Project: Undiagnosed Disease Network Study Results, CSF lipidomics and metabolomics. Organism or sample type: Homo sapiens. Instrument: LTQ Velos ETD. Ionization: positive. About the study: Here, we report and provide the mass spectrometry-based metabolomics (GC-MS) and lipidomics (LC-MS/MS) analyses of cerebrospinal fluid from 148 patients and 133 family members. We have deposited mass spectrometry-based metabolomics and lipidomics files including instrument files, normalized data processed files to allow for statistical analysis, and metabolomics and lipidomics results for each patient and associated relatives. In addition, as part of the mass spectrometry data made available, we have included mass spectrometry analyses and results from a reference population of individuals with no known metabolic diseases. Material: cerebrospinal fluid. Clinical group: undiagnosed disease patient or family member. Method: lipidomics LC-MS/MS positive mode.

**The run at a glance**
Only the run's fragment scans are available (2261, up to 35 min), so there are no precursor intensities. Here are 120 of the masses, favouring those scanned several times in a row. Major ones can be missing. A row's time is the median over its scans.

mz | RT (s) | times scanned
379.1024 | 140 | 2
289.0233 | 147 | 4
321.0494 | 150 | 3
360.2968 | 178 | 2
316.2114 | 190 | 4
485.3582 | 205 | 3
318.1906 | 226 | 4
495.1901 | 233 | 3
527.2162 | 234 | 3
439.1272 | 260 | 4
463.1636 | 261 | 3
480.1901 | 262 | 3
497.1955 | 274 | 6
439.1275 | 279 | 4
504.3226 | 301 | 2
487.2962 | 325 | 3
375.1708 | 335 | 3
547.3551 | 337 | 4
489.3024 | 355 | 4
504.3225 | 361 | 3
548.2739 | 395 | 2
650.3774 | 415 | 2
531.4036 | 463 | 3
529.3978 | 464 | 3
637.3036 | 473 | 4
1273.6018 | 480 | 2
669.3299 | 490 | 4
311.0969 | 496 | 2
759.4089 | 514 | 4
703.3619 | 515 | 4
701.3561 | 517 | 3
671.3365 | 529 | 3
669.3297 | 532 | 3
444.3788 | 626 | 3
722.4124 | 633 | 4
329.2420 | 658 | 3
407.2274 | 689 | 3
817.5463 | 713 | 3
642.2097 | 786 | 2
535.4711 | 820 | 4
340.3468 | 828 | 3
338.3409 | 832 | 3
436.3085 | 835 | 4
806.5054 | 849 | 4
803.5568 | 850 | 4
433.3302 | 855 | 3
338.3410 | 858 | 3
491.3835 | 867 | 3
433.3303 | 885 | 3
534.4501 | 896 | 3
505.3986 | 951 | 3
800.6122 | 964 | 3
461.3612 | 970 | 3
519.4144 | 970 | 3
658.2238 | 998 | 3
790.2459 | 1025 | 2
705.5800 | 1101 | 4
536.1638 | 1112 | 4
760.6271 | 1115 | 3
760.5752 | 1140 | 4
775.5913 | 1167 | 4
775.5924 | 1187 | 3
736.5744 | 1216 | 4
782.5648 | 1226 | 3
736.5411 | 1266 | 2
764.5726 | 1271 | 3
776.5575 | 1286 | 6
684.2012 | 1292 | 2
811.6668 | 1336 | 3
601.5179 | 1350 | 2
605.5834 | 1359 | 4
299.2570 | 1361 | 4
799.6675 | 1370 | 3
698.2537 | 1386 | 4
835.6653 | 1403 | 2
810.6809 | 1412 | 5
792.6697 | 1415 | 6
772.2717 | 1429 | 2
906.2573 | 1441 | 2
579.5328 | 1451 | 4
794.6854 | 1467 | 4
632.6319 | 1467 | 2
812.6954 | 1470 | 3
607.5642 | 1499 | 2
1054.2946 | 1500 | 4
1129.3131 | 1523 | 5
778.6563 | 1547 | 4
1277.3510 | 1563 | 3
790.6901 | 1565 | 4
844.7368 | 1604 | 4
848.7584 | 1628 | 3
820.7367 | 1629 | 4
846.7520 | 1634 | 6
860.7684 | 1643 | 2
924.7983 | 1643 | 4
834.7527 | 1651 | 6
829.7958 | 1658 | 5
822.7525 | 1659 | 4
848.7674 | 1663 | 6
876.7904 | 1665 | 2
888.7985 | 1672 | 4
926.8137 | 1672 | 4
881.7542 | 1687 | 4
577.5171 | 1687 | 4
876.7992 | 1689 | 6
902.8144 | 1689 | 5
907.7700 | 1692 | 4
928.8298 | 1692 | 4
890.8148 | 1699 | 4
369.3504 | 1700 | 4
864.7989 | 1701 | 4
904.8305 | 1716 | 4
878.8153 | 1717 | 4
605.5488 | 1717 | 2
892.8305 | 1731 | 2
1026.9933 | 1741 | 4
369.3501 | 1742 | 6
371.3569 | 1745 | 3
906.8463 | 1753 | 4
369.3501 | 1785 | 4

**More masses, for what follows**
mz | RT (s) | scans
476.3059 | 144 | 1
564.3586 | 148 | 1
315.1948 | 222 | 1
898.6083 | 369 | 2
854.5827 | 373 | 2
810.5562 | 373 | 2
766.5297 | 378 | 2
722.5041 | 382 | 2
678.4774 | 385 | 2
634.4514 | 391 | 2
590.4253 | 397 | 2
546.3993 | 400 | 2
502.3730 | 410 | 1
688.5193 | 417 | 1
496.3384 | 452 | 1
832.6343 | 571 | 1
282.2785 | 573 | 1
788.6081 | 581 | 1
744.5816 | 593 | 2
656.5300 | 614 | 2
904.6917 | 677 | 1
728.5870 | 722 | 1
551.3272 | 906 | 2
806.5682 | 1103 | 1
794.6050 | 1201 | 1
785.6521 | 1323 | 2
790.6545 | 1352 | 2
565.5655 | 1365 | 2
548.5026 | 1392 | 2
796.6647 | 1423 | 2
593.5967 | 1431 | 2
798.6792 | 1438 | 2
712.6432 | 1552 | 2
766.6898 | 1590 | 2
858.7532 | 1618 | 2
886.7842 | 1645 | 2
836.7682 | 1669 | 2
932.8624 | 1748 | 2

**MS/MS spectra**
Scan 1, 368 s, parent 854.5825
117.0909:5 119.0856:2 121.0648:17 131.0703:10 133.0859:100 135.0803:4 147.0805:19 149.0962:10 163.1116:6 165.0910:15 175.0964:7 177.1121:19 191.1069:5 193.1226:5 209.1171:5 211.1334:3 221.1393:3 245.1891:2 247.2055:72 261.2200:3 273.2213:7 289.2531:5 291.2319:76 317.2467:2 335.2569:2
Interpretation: Tentatively CCCCCCCCCc1ccc(OCCOCCOCCOCCOCCOCCOCCOCCOCCOCCOCCOCCOCCOCCO)cc1 or a related isomer (C43H80O15, [M+NH4]+). Confidence 0.52. Class: Phenol ethers.
Structure candidates for C43H80O15 [M+NH4]+, most likely first:
  CCCCCCCCCc1ccc(OCCOCCOCCOCCOCCOCCOCCOCCOCCOCCOCCOCCOCCOCCO)cc1: 23%
  CCC(C)CCC(CC)c1ccc(OCCOCCOCCOCCOCCOCCOCCOCCOCCOCCOCCOCCOCCOCCO)cc1: 4%
  CCCCCCC(C)(C)c1ccc(OCCOCCOCCOCCOCCOCCOCCOCCOCCOCCOCCOCCOCCOCCO)cc1: 3%
  not listed: 70%
Peak formulas, by exact mass:
  291.2319 = C19H31O2+
  289.2531 = C20H33O+
  273.2213 = C19H29O+
  247.2055 = C17H27O+
  209.1171 = C12H17O3+
  193.1226 = C12H17O2+
  191.1069 = C12H15O2+
  177.1121 = C8H17O4+
  175.0964 = C8H15O4+
  165.0910 = C10H13O2+
  163.1116 = C11H15O+
  149.0962 = C10H13O+
  147.0805 = C10H11O+
  133.0859 = C6H13O3+
  131.0703 = C6H11O3+
  121.0648 = C8H9O+
  117.0909 = C6H13O2+

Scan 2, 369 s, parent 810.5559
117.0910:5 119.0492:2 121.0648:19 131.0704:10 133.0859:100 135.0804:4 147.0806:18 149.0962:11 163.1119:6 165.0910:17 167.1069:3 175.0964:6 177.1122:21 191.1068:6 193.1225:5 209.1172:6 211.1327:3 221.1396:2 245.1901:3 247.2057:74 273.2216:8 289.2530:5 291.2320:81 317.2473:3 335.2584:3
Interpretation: Tentatively CCCCCCCCCc1ccc(OCCOCCOCCOCCOCCOCCOCCOCCOCCOCCOCCOCCOCCO)cc1 or a related isomer (C41H76O14, [M+NH4]+). Confidence 0.53. Class: Phenol ethers.
Structure candidates for C41H76O14 [M+NH4]+, most likely first:
  CCCCCCCCCc1ccc(OCCOCCOCCOCCOCCOCCOCCOCCOCCOCCOCCOCCOCCO)cc1: 38%
  CCC(C)CCC(CC)c1ccc(OCCOCCOCCOCCOCCOCCOCCOCCOCCOCCOCCOCCOCCO)cc1: 6%
  CCCCCCC(C)(C)c1ccc(OCCOCCOCCOCCOCCOCCOCCOCCOCCOCCOCCOCCOCCO)cc1: 5%
  CCCCCC(C)(CC)c1ccc(OCCOCCOCCOCCOCCOCCOCCOCCOCCOCCOCCOCCOCCO)cc1: 4%
  not listed: 47%
Peak formulas, by exact mass:
  291.2320 = C19H31O2+
  289.2530 = C20H33O+
  273.2216 = C19H29O+
  247.2057 = C17H27O+
  209.1172 = C12H17O3+
  193.1225 = C12H17O2+
  191.1068 = C12H15O2+
  177.1122 = C8H17O4+
  175.0964 = C8H15O4+
  165.0910 = C10H13O2+
  163.1119 = C11H15O+
  149.0962 = C10H13O+
  147.0806 = C10H11O+
  135.0804 = C9H11O+
  133.0859 = C6H13O3+
  131.0704 = C6H11O3+
  121.0648 = C8H9O+
  117.0910 = C6H13O2+

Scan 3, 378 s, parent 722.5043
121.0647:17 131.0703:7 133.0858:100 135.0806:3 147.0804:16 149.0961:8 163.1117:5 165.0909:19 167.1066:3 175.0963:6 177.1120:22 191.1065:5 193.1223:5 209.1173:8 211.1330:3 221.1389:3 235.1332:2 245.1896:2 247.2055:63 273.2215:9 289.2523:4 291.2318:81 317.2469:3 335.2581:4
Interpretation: Tentatively CCCCCCCCCc1ccc(OCCOCCOCCOCCOCCOCCOCCOCCOCCOCCOCCO)cc1 or a related isomer (C37H68O12, [M+NH4]+). Confidence 0.53. Class: Phenol ethers.
Structure candidates for C37H68O12 [M+NH4]+, most likely first:
  CCCCCCCCCc1ccc(OCCOCCOCCOCCOCCOCCOCCOCCOCCOCCOCCO)cc1: 39%
  CCCCCCC(C)(C)c1ccc(OCCOCCOCCOCCOCCOCCOCCOCCOCCOCCOCCO)cc1: 5%
  CCC(C)CCC(CC)c1ccc(OCCOCCOCCOCCOCCOCCOCCOCCOCCOCCOCCO)cc1: 5%
  CCCCCC(C)(CC)c1ccc(OCCOCCOCCOCCOCCOCCOCCOCCOCCOCCOCCO)cc1: 4%
  not listed: 47%
Peak formulas, by exact mass:
  291.2318 = C19H31O2+
  289.2523 = C20H33O+
  273.2215 = C19H29O+
  247.2055 = C17H27O+
  209.1173 = C12H17O3+
  193.1223 = C12H17O2+
  191.1065 = C12H15O2+
  177.1120 = C8H17O4+
  175.0963 = C8H15O4+
  165.0909 = C10H13O2+
  163.1117 = C11H15O+
  149.0961 = C10H13O+
  147.0804 = C10H11O+
  133.0858 = C6H13O3+
  131.0703 = C6H11O3+
  121.0647 = C8H9O+

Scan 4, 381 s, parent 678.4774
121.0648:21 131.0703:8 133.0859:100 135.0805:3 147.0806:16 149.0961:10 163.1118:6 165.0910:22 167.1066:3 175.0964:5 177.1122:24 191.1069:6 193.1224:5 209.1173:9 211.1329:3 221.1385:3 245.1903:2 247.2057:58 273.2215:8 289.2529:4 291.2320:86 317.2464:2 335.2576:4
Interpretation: Tentatively CCCCCCCCCc1ccc(OCCOCCOCCOCCOCCOCCOCCOCCOCCOCCO)cc1 or a related isomer (C35H64O11, [M+NH4]+). Confidence 0.53. Class: Phenol ethers.
Structure candidates for C35H64O11 [M+NH4]+, most likely first:
  CCCCCCCCCc1ccc(OCCOCCOCCOCCOCCOCCOCCOCCOCCOCCO)cc1: 34%
  CC(C)CC(C)CC(C)c1ccc(OCCOCCOCCOCCOCCOCCOCCOCCOCCOCCO)cc1: 6%
  CCC(C)CCC(CC)c1ccc(OCCOCCOCCOCCOCCOCCOCCOCCOCCOCCO)cc1: 6%
  CCCCCCC(C)(C)c1ccc(OCCOCCOCCOCCOCCOCCOCCOCCOCCOCCO)cc1: 4%
  CC(C)CCCCCCc1ccc(OCCOCCOCCOCCOCCOCCOCCOCCOCCOCCO)cc1: 3%
  not listed: 47%
Peak formulas, by exact mass:
  335.2576 = C21H35O3+
  291.2320 = C19H31O2+
  273.2215 = C19H29O+
  247.2057 = C17H27O+
  209.1173 = C12H17O3+
  193.1224 = C12H17O2+
  191.1069 = C12H15O2+
  177.1122 = C8H17O4+
  175.0964 = C8H15O4+
  165.0910 = C10H13O2+
  163.1118 = C11H15O+
  149.0961 = C10H13O+
  147.0806 = C10H11O+
  133.0859 = C6H13O3+
  131.0703 = C6H11O3+
  121.0648 = C8H9O+

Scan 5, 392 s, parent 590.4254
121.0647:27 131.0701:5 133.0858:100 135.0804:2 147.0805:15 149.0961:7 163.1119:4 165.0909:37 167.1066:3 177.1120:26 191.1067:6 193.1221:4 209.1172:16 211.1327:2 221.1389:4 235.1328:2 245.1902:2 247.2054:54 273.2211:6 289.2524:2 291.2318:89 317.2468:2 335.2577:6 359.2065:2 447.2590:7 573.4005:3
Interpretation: Tentatively CCCCCCCCCc1ccc(OCCOCCOCCOCCOCCOCCOCCOCCO)cc1 or a related isomer (C31H56O9, [M+NH4]+). Confidence 0.52.
Structure candidates for C31H56O9 [M+NH4]+, most likely first:
  CCCCCCCCCc1ccc(OCCOCCOCCOCCOCCOCCOCCOCCO)cc1: 32%
  CCCCCCC(C)(C)c1ccc(OCCOCCOCCOCCOCCOCCOCCOCCO)cc1: 6%
  CCC(C)CCC(CC)c1ccc(OCCOCCOCCOCCOCCOCCOCCOCCO)cc1: 4%
  CCCCC(CCCC)c1ccc(OCCOCCOCCOCCOCCOCCOCCOCCO)cc1: 4%
  CCCCCC(C)(CC)c1ccc(OCCOCCOCCOCCOCCOCCOCCOCCO)cc1: 3%
  not listed: 51%
Peak formulas, by exact mass:
  447.2590 = C22H39O9+
  291.2318 = C19H31O2+
  273.2211 = C19H29O+
  247.2054 = C17H27O+
  209.1172 = C12H17O3+
  191.1067 = C12H15O2+
  165.0909 = C10H13O2+
  163.1119 = C11H15O+
  149.0961 = C10H13O+
  147.0805 = C10H11O+
  131.0701 = C6H11O3+
  121.0647 = C8H9O+

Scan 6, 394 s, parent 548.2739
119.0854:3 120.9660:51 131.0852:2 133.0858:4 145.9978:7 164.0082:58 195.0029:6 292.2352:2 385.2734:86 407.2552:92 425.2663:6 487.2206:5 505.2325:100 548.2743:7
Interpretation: Tentatively the lipid LPE 22:6 (C27H44NO7P, [M+Na]+). Confidence 0.66.
Peak formulas, by exact mass:
  548.2743 = C27H44NNaO7P+ (precursor)
  505.2325 = C25H39NaO7P+ loss of C2H5N
  487.2206 = C25H37NaO6P+ loss of C2H7NO
  385.2734 = C25H37O3+
  195.0029 = C3H9NaO6P+
  164.0082 = C2H8NNaO4P+
  145.9978 = C2H6NNaO3P+

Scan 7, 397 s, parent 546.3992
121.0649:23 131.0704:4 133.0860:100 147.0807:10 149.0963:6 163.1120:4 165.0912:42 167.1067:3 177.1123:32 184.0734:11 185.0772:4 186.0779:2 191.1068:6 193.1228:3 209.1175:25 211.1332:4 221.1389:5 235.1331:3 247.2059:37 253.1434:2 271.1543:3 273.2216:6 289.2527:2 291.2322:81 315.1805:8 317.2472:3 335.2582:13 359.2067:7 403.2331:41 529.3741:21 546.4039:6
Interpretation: Tentatively CCCCCCCCCc1ccc(OCCOCCOCCOCCOCCOCCOCCO)cc1 or a related isomer (C29H52O8, [M+NH4]+). Confidence 0.51.
Structure candidates for C29H52O8 [M+NH4]+, most likely first:
  CCCCCCCCCc1ccc(OCCOCCOCCOCCOCCOCCOCCO)cc1: 21%
  CCCCCCC(C)(C)c1ccc(OCCOCCOCCOCCOCCOCCOCCO)cc1: 17%
  not listed: 62%
Peak formulas, by exact mass:
  546.4039 = C29H56NO8+ (precursor)
  529.3741 = C29H53O8+ loss of NH3
  403.2331 = C20H35O8+
  359.2067 = C18H31O7+
  315.1805 = C16H27O6+
  291.2322 = C19H31O2+
  273.2216 = C19H29O+
  247.2059 = C17H27O+
  209.1175 = C12H17O3+
  191.1068 = C12H15O2+
  165.0912 = C10H13O2+
  149.0963 = C10H13O+
  147.0807 = C10H11O+
  121.0649 = C8H9O+

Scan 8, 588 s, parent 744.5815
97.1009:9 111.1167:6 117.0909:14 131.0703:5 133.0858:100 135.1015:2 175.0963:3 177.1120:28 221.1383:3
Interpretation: Tentatively CCCCCCCCCCCCCCCCOCCOCCOCCOCCOCCOCCOCCOCCOCCOCCOCCO or a related isomer (C38H78O12, [M+NH4]+). Confidence 0.62. Class: Organooxygen compounds.
Peak formulas, by exact mass:
  177.1120 = C8H17O4+
  133.0858 = C6H13O3+
  131.0703 = C6H11O3+
  117.0909 = C6H13O2+
  111.1167 = C8H15+
  97.1009 = C7H13+

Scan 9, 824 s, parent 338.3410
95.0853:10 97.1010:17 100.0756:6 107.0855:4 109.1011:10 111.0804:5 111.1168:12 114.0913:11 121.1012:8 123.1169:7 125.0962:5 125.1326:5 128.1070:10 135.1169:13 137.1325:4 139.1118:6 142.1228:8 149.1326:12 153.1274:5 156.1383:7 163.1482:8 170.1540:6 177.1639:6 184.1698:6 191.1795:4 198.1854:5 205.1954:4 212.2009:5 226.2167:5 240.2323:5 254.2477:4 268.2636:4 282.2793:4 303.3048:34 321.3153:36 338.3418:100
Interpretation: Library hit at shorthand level: FA 22:1 amide | C22H43NO | [M+H]+. Compound class: fatty acid amide.
Peak formulas, by exact mass:
  338.3418 = C22H44NO+ (precursor)
  321.3153 = C22H41O+ loss of NH3
  303.3048 = C22H39+ loss of H2O + NH3
  282.2793 = C18H36NO+ loss of C4H8
  268.2636 = C17H34NO+ loss of C5H10
  254.2477 = C16H32NO+ loss of C6H12
  240.2323 = C15H30NO+ loss of C7H14
  226.2167 = C14H28NO+
  212.2009 = C13H26NO+
  198.1854 = C12H24NO+
  184.1698 = C11H22NO+
  177.1639 = C13H21+
  170.1540 = C10H20NO+
  163.1482 = C12H19+
  156.1383 = C9H18NO+
  153.1274 = C10H17O+
  149.1326 = C11H17+
  142.1228 = C8H16NO+
  139.1118 = C9H15O+
  137.1325 = C10H17+
  135.1169 = C10H15+
  128.1070 = C7H14NO+
  125.1326 = C9H17+
  123.1169 = C9H15+
  121.1012 = C9H13+
  114.0913 = C6H12NO+
  111.1168 = C8H15+
  109.1011 = C8H13+
  97.1010 = C7H13+

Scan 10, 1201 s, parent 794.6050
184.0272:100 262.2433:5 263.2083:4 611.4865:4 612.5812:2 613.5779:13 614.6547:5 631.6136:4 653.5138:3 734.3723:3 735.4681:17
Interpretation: Tentatively the lipid PC O-38:5 (C46H84NO7P, [M+H]+). This ion alone may not settle the call. Confidence 0.51.
Peak formulas, by exact mass:
  184.0272 = C8H9O3P+•

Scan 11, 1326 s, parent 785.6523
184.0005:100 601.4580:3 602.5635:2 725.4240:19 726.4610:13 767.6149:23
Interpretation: Likely the lipid SM 40:2;O2 (C45H89N2O6P, [M+H]+). A better scan would help confirm this. Confidence 0.78.
Peak formulas, by exact mass:
  767.6149 = C45H86NO6P+•
  184.0005 = C3H7NO6P+

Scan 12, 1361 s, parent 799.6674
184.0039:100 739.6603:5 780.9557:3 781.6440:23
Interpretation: Likely the lipid SM 41:2;O2 (C46H91N2O6P, [M+H]+). A better scan would help confirm this. Confidence 0.89.
Peak formulas, by exact mass:
  184.0039 = C6H5N2O3P+•

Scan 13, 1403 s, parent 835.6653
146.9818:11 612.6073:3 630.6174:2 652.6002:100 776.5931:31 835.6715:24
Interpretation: [M+Na]+ of SM 42:2;O2, C47H93N2O6P. Confidence 0.95.
Peak formulas, by exact mass:
  835.6715 = C47H93N2NaO6P+ (precursor)
  776.5931 = C44H84NNaO6P+ loss of C3H9N
  146.9818 = C2H5NaO4P+

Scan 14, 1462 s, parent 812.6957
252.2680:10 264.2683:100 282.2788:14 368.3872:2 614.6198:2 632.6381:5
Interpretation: Fragments are those of a hexosylceramide. Mass fits HexCer 18:1;O2/24:0, C48H93NO8, as [M+H]+.
Peak formulas, by exact mass:
  282.2788 = C18H36NO+
  264.2683 = C18H34N+
  252.2680 = C17H34N+

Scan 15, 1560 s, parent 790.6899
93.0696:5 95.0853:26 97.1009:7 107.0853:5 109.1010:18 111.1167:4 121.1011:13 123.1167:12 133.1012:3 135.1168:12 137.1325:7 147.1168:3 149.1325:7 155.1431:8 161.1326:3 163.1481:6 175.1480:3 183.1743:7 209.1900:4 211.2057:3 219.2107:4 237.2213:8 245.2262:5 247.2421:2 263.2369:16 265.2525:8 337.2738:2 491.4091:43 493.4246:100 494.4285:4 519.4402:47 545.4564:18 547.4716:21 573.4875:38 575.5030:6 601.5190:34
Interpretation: Level 3: TG 46:3 | C49H88O6 | [M+NH4]+.
Peak formulas, by exact mass:
  601.5190 = C39H69O4+
  575.5030 = C37H67O4+
  573.4875 = C37H65O4+
  547.4716 = C35H63O4+
  545.4564 = C35H61O4+
  519.4402 = C33H59O4+
  493.4246 = C31H57O4+
  491.4091 = C31H55O4+
  265.2525 = C18H33O+
  263.2369 = C18H31O+
  245.2262 = C18H29+
  237.2213 = C16H29O+
  183.1743 = C12H23O+
  163.1481 = C12H19+
  155.1431 = C10H19O+
  149.1325 = C11H17+
  137.1325 = C10H17+
  135.1168 = C10H15+
  123.1167 = C9H15+
  121.1011 = C9H13+
  111.1167 = C8H15+
  109.1010 = C8H13+
  107.0853 = C8H11+
  97.1009 = C7H13+
  95.0853 = C7H11+
  93.0696 = C7H9+

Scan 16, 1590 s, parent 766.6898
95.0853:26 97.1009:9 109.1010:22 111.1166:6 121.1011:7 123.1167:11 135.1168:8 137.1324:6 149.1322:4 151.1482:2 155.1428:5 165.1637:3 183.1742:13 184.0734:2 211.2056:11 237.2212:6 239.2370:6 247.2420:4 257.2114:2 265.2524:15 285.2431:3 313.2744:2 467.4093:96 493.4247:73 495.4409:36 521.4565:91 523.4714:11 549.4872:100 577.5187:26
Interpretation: Lipid: TG 44:1 (C47H88O6, [M+NH4]+).
Peak formulas, by exact mass:
  577.5187 = C37H69O4+
  549.4872 = C35H65O4+
  523.4714 = C33H63O4+
  521.4565 = C33H61O4+
  495.4409 = C31H59O4+
  493.4247 = C31H57O4+
  467.4093 = C29H55O4+
  265.2524 = C18H33O+
  247.2420 = C18H31+
  239.2370 = C16H31O+
  237.2212 = C16H29O+
  211.2056 = C14H27O+
  183.1742 = C12H23O+
  155.1428 = C10H19O+
  137.1324 = C10H17+
  135.1168 = C10H15+
  123.1167 = C9H15+
  121.1011 = C9H13+
  111.1166 = C8H15+
  109.1010 = C8H13+
  97.1009 = C7H13+
  95.0853 = C7H11+

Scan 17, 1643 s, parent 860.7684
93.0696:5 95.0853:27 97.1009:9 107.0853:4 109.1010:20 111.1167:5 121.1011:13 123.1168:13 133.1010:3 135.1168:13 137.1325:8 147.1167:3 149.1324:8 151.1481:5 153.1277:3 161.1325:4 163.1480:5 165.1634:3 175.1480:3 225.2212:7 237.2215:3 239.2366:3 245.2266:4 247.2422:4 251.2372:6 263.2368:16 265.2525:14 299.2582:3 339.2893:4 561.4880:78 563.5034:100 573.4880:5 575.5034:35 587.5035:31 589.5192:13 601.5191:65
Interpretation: Level 3: TG 51:3 | C54H98O6 | [M+NH4]+.
Peak formulas, by exact mass:
  601.5191 = C39H69O4+
  589.5192 = C38H69O4+
  587.5035 = C38H67O4+
  575.5034 = C37H67O4+
  573.4880 = C37H65O4+
  563.5034 = C36H67O4+
  561.4880 = C36H65O4+
  339.2893 = C21H39O3+
  265.2525 = C18H33O+
  263.2368 = C18H31O+
  251.2372 = C17H31O+
  247.2422 = C18H31+
  245.2266 = C18H29+
  225.2212 = C15H29O+
  163.1480 = C12H19+
  151.1481 = C11H19+
  149.1324 = C11H17+
  137.1325 = C10H17+
  135.1168 = C10H15+
  123.1168 = C9H15+
  121.1011 = C9H13+
  111.1167 = C8H15+
  109.1010 = C8H13+
  107.0853 = C8H11+
  97.1009 = C7H13+
  95.0853 = C7H11+
  93.0696 = C7H9+

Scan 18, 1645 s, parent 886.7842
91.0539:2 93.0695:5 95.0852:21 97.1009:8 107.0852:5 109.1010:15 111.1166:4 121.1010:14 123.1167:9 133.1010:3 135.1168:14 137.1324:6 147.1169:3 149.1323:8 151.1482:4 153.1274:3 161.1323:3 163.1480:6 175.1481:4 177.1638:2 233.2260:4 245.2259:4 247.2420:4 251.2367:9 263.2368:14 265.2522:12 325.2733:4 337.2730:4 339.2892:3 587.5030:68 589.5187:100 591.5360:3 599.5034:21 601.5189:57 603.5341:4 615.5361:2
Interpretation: Lipid: TG 53:4 (C56H100O6, [M+NH4]+).
Peak formulas, by exact mass:
  601.5189 = C39H69O4+
  599.5034 = C39H67O4+
  589.5187 = C38H69O4+
  587.5030 = C38H67O4+
  265.2522 = C18H33O+
  263.2368 = C18H31O+
  251.2367 = C17H31O+
  245.2259 = C18H29+
  233.2260 = C17H29+
  163.1480 = C12H19+
  151.1482 = C11H19+
  149.1323 = C11H17+
  137.1324 = C10H17+
  135.1168 = C10H15+
  123.1167 = C9H15+
  121.1010 = C9H13+
  111.1166 = C8H15+
  109.1010 = C8H13+
  107.0852 = C8H11+
  97.1009 = C7H13+
  95.0852 = C7H11+
  93.0695 = C7H9+

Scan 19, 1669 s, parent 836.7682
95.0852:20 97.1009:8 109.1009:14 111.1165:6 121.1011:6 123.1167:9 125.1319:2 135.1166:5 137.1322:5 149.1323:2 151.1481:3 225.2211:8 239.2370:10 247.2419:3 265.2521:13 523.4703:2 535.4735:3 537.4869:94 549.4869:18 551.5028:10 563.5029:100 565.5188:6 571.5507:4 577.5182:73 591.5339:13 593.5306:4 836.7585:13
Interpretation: [M+NH4]+ of TG 49:1, C52H98O6 (rule-based lipid annotation).
Peak formulas, by exact mass:
  591.5339 = C38H71O4+
  577.5182 = C37H69O4+
  565.5188 = C36H69O4+
  563.5029 = C36H67O4+
  551.5028 = C35H67O4+
  549.4869 = C35H65O4+
  537.4869 = C34H65O4+
  265.2521 = C18H33O+
  239.2370 = C16H31O+
  225.2211 = C15H29O+
  137.1322 = C10H17+
  135.1166 = C10H15+
  123.1167 = C9H15+
  121.1011 = C9H13+
  111.1165 = C8H15+
  109.1009 = C8H13+
  97.1009 = C7H13+
  95.0852 = C7H11+

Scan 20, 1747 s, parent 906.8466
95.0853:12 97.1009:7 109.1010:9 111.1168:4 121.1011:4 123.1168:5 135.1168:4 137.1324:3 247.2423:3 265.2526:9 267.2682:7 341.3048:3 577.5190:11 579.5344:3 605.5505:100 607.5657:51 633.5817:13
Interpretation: Level 3: TG 54:1 | C57H108O6 | [M+NH4]+. Sum composition; the individual chains are not resolved.
Peak formulas, by exact mass:
  633.5817 = C41H77O4+
  607.5657 = C39H75O4+
  605.5505 = C39H73O4+
  577.5190 = C37H69O4+
  267.2682 = C18H35O+
  265.2526 = C18H33O+
  135.1168 = C10H15+
  123.1168 = C9H15+
  111.1168 = C8H15+
  109.1010 = C8H13+
  97.1009 = C7H13+
  95.0853 = C7H11+

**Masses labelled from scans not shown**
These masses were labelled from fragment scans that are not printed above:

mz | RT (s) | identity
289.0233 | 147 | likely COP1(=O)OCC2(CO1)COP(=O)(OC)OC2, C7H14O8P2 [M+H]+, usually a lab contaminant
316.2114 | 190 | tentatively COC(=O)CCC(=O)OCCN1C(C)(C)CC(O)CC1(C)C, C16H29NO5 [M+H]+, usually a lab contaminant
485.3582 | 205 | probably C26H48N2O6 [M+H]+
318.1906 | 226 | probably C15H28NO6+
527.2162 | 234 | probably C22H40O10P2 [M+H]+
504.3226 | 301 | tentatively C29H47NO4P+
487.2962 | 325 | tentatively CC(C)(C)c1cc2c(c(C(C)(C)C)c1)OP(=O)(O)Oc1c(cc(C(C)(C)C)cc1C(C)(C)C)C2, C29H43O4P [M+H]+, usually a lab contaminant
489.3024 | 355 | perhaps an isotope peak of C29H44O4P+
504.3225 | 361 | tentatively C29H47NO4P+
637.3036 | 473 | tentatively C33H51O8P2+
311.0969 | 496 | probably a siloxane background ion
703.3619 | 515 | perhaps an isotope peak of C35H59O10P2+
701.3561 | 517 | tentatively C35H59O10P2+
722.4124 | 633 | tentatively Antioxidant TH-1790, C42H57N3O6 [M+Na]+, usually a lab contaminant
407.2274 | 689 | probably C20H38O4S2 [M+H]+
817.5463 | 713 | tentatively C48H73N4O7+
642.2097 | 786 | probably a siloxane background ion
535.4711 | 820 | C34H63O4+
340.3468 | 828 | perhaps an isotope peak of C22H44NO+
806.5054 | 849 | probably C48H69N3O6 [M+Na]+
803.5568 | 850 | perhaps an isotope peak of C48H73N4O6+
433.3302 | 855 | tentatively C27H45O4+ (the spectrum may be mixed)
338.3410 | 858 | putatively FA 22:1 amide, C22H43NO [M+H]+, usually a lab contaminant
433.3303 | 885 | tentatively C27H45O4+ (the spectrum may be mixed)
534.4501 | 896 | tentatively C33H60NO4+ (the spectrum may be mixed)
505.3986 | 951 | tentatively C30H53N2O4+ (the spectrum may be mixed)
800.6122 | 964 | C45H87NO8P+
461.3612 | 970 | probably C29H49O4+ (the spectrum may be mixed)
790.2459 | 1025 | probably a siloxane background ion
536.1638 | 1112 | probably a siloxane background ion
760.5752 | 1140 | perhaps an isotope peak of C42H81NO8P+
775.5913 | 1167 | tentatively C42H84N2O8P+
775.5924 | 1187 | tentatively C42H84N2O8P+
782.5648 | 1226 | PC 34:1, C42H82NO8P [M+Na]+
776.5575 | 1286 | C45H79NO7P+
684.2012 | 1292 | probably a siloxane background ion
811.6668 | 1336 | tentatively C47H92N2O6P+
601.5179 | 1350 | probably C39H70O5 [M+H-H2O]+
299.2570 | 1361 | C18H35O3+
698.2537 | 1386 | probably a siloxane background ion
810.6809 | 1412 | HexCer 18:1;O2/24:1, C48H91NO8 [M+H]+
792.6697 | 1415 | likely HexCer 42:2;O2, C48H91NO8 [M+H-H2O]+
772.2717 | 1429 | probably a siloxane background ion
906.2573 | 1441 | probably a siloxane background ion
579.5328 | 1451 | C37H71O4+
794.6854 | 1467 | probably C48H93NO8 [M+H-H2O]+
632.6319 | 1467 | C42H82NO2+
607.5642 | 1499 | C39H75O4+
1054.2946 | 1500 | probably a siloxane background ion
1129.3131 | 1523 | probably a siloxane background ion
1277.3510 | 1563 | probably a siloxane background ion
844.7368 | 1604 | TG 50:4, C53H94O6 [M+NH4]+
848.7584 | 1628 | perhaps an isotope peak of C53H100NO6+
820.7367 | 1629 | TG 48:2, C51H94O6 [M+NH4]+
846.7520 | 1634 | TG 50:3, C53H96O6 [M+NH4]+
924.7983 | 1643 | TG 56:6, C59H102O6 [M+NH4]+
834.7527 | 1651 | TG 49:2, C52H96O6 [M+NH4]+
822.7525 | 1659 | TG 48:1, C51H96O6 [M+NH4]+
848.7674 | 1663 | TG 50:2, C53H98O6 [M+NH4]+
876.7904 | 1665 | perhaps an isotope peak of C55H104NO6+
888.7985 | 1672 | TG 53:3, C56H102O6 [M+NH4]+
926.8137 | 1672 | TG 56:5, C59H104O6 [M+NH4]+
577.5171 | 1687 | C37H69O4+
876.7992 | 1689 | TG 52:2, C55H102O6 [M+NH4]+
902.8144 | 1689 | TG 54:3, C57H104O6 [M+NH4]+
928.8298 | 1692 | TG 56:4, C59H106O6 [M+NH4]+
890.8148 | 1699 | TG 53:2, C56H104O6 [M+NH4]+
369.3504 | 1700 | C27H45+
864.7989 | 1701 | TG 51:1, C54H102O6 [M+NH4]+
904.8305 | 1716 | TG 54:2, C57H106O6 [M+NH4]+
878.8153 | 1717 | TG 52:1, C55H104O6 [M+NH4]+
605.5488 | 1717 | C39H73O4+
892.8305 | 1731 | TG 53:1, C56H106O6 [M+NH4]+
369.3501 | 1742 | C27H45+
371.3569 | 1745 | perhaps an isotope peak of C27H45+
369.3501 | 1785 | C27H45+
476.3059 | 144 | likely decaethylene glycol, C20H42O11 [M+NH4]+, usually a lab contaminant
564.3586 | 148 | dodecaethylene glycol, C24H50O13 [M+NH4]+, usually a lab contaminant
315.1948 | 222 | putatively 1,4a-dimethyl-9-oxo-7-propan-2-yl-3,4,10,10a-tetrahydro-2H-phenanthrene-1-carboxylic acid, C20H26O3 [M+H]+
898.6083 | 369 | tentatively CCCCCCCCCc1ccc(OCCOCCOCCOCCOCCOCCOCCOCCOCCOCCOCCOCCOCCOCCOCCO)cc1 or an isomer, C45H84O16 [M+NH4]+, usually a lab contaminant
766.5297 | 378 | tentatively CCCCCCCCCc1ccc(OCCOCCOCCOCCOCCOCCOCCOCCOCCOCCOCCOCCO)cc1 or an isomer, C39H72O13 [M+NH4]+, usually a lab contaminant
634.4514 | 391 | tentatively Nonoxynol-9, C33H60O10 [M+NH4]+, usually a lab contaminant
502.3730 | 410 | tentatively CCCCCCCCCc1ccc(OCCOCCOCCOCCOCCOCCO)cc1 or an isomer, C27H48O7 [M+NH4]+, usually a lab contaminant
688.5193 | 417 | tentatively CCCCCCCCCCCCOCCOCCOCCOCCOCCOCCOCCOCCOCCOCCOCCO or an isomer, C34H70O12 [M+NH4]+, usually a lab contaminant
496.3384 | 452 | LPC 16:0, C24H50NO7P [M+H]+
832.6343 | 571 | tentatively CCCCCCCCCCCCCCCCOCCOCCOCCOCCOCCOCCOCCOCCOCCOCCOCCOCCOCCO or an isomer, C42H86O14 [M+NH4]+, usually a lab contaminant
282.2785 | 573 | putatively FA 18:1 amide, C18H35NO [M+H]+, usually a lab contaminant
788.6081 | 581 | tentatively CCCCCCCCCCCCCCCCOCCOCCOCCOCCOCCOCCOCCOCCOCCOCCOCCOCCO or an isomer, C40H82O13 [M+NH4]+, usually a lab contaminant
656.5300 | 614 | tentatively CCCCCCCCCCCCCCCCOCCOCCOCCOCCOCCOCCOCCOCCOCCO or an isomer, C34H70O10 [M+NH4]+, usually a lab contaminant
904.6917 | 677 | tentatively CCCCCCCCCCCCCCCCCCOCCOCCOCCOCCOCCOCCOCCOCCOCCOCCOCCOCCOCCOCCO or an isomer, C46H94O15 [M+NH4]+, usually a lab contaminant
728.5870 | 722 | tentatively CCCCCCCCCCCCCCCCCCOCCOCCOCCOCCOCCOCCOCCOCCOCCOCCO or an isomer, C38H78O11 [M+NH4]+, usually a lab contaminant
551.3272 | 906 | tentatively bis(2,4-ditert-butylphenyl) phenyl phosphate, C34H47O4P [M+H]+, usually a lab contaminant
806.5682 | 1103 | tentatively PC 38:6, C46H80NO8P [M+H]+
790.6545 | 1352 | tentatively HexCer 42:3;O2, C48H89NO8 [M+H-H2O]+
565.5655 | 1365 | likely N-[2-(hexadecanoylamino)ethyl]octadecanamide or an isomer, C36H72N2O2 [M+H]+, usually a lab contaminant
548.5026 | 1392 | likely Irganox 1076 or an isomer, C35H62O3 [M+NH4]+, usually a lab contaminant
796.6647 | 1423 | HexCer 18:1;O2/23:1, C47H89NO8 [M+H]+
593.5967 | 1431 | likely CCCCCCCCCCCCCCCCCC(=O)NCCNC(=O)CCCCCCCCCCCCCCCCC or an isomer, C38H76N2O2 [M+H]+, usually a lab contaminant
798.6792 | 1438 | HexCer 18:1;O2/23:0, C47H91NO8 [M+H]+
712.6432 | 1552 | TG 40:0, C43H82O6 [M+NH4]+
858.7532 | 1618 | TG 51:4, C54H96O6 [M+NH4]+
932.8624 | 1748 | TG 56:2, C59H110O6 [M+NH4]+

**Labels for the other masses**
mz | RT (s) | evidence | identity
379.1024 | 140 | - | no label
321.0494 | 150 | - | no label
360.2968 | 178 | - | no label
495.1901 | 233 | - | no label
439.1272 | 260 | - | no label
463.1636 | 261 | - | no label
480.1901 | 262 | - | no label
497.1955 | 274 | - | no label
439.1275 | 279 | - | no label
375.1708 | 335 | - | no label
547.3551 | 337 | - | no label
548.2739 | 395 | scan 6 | tentatively LPE 22:6, C27H44NO7P [M+Na]+
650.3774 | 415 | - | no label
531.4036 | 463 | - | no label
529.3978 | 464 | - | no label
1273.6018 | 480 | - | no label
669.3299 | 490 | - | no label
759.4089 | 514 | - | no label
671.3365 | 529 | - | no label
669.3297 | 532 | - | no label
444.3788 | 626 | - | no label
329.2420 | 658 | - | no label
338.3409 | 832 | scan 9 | putatively FA 22:1 amide, C22H43NO [M+H]+, usually a lab contaminant
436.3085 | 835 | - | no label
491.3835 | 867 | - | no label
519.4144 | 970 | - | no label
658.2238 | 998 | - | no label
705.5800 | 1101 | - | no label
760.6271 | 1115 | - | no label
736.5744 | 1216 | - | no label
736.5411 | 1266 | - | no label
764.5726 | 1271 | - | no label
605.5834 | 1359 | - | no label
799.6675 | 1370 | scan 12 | likely SM 41:2;O2, C46H91N2O6P [M+H]+
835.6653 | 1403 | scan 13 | SM 42:2;O2, C47H93N2O6P [M+Na]+
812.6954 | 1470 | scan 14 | HexCer 18:1;O2/24:0, C48H93NO8 [M+H]+
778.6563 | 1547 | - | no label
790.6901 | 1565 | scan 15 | TG 46:3, C49H88O6 [M+NH4]+
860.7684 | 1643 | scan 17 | TG 51:3, C54H98O6 [M+NH4]+
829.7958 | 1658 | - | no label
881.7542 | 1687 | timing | probably [M+Na]+ of the molecule that gives 876.7992 (TG 52:2)
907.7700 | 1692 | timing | probably [M+Na]+ of the molecule that gives 902.8144 (TG 54:3)
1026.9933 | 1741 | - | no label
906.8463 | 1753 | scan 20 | TG 54:1, C57H108O6 [M+NH4]+
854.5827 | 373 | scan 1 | tentatively CCCCCCCCCc1ccc(OCCOCCOCCOCCOCCOCCOCCOCCOCCOCCOCCOCCOCCOCCO)cc1 or an isomer, C43H80O15 [M+NH4]+, usually a lab contaminant
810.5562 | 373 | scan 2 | tentatively CCCCCCCCCc1ccc(OCCOCCOCCOCCOCCOCCOCCOCCOCCOCCOCCOCCOCCO)cc1 or an isomer, C41H76O14 [M+NH4]+, usually a lab contaminant
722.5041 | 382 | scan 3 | tentatively CCCCCCCCCc1ccc(OCCOCCOCCOCCOCCOCCOCCOCCOCCOCCOCCO)cc1 or an isomer, C37H68O12 [M+NH4]+, usually a lab contaminant
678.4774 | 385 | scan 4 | tentatively CCCCCCCCCc1ccc(OCCOCCOCCOCCOCCOCCOCCOCCOCCOCCO)cc1 or an isomer, C35H64O11 [M+NH4]+, usually a lab contaminant
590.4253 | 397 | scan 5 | tentatively CCCCCCCCCc1ccc(OCCOCCOCCOCCOCCOCCOCCOCCO)cc1 or an isomer, C31H56O9 [M+NH4]+, usually a lab contaminant
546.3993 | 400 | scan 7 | tentatively CCCCCCCCCc1ccc(OCCOCCOCCOCCOCCOCCOCCO)cc1 or an isomer, C29H52O8 [M+NH4]+, usually a lab contaminant
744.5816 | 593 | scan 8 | tentatively CCCCCCCCCCCCCCCCOCCOCCOCCOCCOCCOCCOCCOCCOCCOCCOCCO or an isomer, C38H78O12 [M+NH4]+, usually a lab contaminant
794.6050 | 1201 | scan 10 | tentatively PC O-38:5, C46H84NO7P [M+H]+
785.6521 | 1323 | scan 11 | likely SM 40:2;O2, C45H89N2O6P [M+H]+
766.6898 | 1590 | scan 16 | TG 44:1, C47H88O6 [M+NH4]+
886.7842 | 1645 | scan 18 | TG 53:4, C56H100O6 [M+NH4]+
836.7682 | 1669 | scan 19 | TG 49:1, C52H98O6 [M+NH4]+

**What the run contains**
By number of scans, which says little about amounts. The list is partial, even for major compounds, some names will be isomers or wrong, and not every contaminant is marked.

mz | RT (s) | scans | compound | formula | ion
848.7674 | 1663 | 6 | TG 50:2 | C53H98O6 | [M+NH4]+
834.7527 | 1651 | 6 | TG 49:2 | C52H96O6 | [M+NH4]+
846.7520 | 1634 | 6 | TG 50:3 | C53H96O6 | [M+NH4]+
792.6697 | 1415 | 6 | likely HexCer 42:2;O2 | C48H91NO8 | [M+H-H2O]+
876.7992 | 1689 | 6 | TG 52:2 | C55H102O6 | [M+NH4]+
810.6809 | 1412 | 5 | HexCer 18:1;O2/24:1 | C48H91NO8 | [M+H]+
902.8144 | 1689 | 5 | TG 54:3 | C57H104O6 | [M+NH4]+
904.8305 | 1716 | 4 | TG 54:2 | C57H106O6 | [M+NH4]+
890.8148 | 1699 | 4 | TG 53:2 | C56H104O6 | [M+NH4]+
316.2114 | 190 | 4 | tentatively COC(=O)CCC(=O)OCCN1C(C)(C)CC(O)CC1(C)C, usually a lab contaminant | C16H29NO5 | [M+H]+
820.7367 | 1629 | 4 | TG 48:2 | C51H94O6 | [M+NH4]+
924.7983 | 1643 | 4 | TG 56:6 | C59H102O6 | [M+NH4]+
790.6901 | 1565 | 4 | TG 46:3 | C49H88O6 | [M+NH4]+
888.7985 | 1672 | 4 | TG 53:3 | C56H102O6 | [M+NH4]+
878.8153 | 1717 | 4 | TG 52:1 | C55H104O6 | [M+NH4]+
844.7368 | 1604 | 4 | TG 50:4 | C53H94O6 | [M+NH4]+
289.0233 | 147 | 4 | likely COP1(=O)OCC2(CO1)COP(=O)(OC)OC2, usually a lab contaminant | C7H14O8P2 | [M+H]+
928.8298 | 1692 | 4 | TG 56:4 | C59H106O6 | [M+NH4]+
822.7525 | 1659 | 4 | TG 48:1 | C51H96O6 | [M+NH4]+
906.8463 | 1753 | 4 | TG 54:1 | C57H108O6 | [M+NH4]+
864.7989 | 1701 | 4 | TG 51:1 | C54H102O6 | [M+NH4]+
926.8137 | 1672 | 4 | TG 56:5 | C59H104O6 | [M+NH4]+
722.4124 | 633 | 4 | tentatively Antioxidant TH-1790, usually a lab contaminant | C42H57N3O6 | [M+Na]+
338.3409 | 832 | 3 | putatively FA 22:1 amide, usually a lab contaminant | C22H43NO | [M+H]+
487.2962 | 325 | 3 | tentatively CC(C)(C)c1cc2c(c(C(C)(C)C)c1)OP(=O)(O)Oc1c(cc(C(C)(C)C)cc1C(C)(C)C)C2, usually a lab contaminant | C29H43O4P | [M+H]+
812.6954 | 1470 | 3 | HexCer 18:1;O2/24:0 | C48H93NO8 | [M+H]+
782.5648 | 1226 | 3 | PC 34:1 | C42H82NO8P | [M+Na]+
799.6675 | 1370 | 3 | likely SM 41:2;O2 | C46H91N2O6P | [M+H]+
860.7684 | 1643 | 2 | TG 51:3 | C54H98O6 | [M+NH4]+
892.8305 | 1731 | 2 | TG 53:1 | C56H106O6 | [M+NH4]+
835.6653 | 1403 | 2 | SM 42:2;O2 | C47H93N2O6P | [M+Na]+
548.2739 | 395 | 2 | tentatively LPE 22:6 | C27H44NO7P | [M+Na]+
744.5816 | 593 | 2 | tentatively CCCCCCCCCCCCCCCCOCCOCCOCCOCCOCCOCCOCCOCCOCCOCCOCCO or an isomer, usually a lab contaminant | C38H78O12 | [M+NH4]+
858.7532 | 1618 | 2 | TG 51:4 | C54H96O6 | [M+NH4]+
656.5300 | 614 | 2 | tentatively CCCCCCCCCCCCCCCCOCCOCCOCCOCCOCCOCCOCCOCCOCCO or an isomer, usually a lab contaminant | C34H70O10 | [M+NH4]+
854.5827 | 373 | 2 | tentatively CCCCCCCCCc1ccc(OCCOCCOCCOCCOCCOCCOCCOCCOCCOCCOCCOCCOCCOCCO)cc1 or an isomer, usually a lab contaminant | C43H80O15 | [M+NH4]+
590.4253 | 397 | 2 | tentatively CCCCCCCCCc1ccc(OCCOCCOCCOCCOCCOCCOCCOCCO)cc1 or an isomer, usually a lab contaminant | C31H56O9 | [M+NH4]+
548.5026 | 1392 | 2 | likely Irganox 1076 or an isomer, usually a lab contaminant | C35H62O3 | [M+NH4]+
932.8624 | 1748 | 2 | TG 56:2 | C59H110O6 | [M+NH4]+
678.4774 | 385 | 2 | tentatively CCCCCCCCCc1ccc(OCCOCCOCCOCCOCCOCCOCCOCCOCCOCCO)cc1 or an isomer, usually a lab contaminant | C35H64O11 | [M+NH4]+
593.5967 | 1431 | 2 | likely CCCCCCCCCCCCCCCCCC(=O)NCCNC(=O)CCCCCCCCCCCCCCCCC or an isomer, usually a lab contaminant | C38H76N2O2 | [M+H]+
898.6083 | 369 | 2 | tentatively CCCCCCCCCc1ccc(OCCOCCOCCOCCOCCOCCOCCOCCOCCOCCOCCOCCOCCOCCOCCO)cc1 or an isomer, usually a lab contaminant | C45H84O16 | [M+NH4]+
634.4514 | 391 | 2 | tentatively Nonoxynol-9, usually a lab contaminant | C33H60O10 | [M+NH4]+
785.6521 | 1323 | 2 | likely SM 40:2;O2 | C45H89N2O6P | [M+H]+
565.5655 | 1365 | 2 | likely N-[2-(hexadecanoylamino)ethyl]octadecanamide or an isomer, usually a lab contaminant | C36H72N2O2 | [M+H]+
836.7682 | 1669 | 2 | TG 49:1 | C52H98O6 | [M+NH4]+
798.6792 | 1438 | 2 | HexCer 18:1;O2/23:0 | C47H91NO8 | [M+H]+
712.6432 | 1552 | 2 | TG 40:0 | C43H82O6 | [M+NH4]+
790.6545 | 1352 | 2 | tentatively HexCer 42:3;O2 | C48H89NO8 | [M+H-H2O]+
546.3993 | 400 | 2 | tentatively CCCCCCCCCc1ccc(OCCOCCOCCOCCOCCOCCOCCO)cc1 or an isomer, usually a lab contaminant | C29H52O8 | [M+NH4]+
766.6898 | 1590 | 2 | TG 44:1 | C47H88O6 | [M+NH4]+
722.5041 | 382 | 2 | tentatively CCCCCCCCCc1ccc(OCCOCCOCCOCCOCCOCCOCCOCCOCCOCCOCCO)cc1 or an isomer, usually a lab contaminant | C37H68O12 | [M+NH4]+
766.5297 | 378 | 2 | tentatively CCCCCCCCCc1ccc(OCCOCCOCCOCCOCCOCCOCCOCCOCCOCCOCCOCCO)cc1 or an isomer, usually a lab contaminant | C39H72O13 | [M+NH4]+
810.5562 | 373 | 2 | tentatively CCCCCCCCCc1ccc(OCCOCCOCCOCCOCCOCCOCCOCCOCCOCCOCCOCCOCCO)cc1 or an isomer, usually a lab contaminant | C41H76O14 | [M+NH4]+
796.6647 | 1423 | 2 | HexCer 18:1;O2/23:1 | C47H89NO8 | [M+H]+
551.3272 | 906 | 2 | tentatively bis(2,4-ditert-butylphenyl) phenyl phosphate, usually a lab contaminant | C34H47O4P | [M+H]+
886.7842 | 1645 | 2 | TG 53:4 | C56H100O6 | [M+NH4]+
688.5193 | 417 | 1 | tentatively CCCCCCCCCCCCOCCOCCOCCOCCOCCOCCOCCOCCOCCOCCOCCO or an isomer, usually a lab contaminant | C34H70O12 | [M+NH4]+
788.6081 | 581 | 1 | tentatively CCCCCCCCCCCCCCCCOCCOCCOCCOCCOCCOCCOCCOCCOCCOCCOCCOCCO or an isomer, usually a lab contaminant | C40H82O13 | [M+NH4]+
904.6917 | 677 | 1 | tentatively CCCCCCCCCCCCCCCCCCOCCOCCOCCOCCOCCOCCOCCOCCOCCOCCOCCOCCOCCOCCO or an isomer, usually a lab contaminant | C46H94O15 | [M+NH4]+
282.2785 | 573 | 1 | putatively FA 18:1 amide, usually a lab contaminant | C18H35NO | [M+H]+
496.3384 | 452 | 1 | LPC 16:0 | C24H50NO7P | [M+H]+
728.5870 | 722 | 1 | tentatively CCCCCCCCCCCCCCCCCCOCCOCCOCCOCCOCCOCCOCCOCCOCCOCCO or an isomer, usually a lab contaminant | C38H78O11 | [M+NH4]+
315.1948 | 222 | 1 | putatively 1,4a-dimethyl-9-oxo-7-propan-2-yl-3,4,10,10a-tetrahydro-2H-phenanthrene-1-carboxylic acid | C20H26O3 | [M+H]+
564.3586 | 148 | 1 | dodecaethylene glycol, usually a lab contaminant | C24H50O13 | [M+NH4]+
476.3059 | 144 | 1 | likely decaethylene glycol, usually a lab contaminant | C20H42O11 | [M+NH4]+
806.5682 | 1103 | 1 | tentatively PC 38:6 | C46H80NO8P | [M+H]+
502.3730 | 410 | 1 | tentatively CCCCCCCCCc1ccc(OCCOCCOCCOCCOCCOCCO)cc1 or an isomer, usually a lab contaminant | C27H48O7 | [M+NH4]+
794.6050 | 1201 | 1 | tentatively PC O-38:5 | C46H84NO7P | [M+H]+
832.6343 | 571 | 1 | tentatively CCCCCCCCCCCCCCCCOCCOCCOCCOCCOCCOCCOCCOCCOCCOCCOCCOCCOCCO or an isomer, usually a lab contaminant | C42H86O14 | [M+NH4]+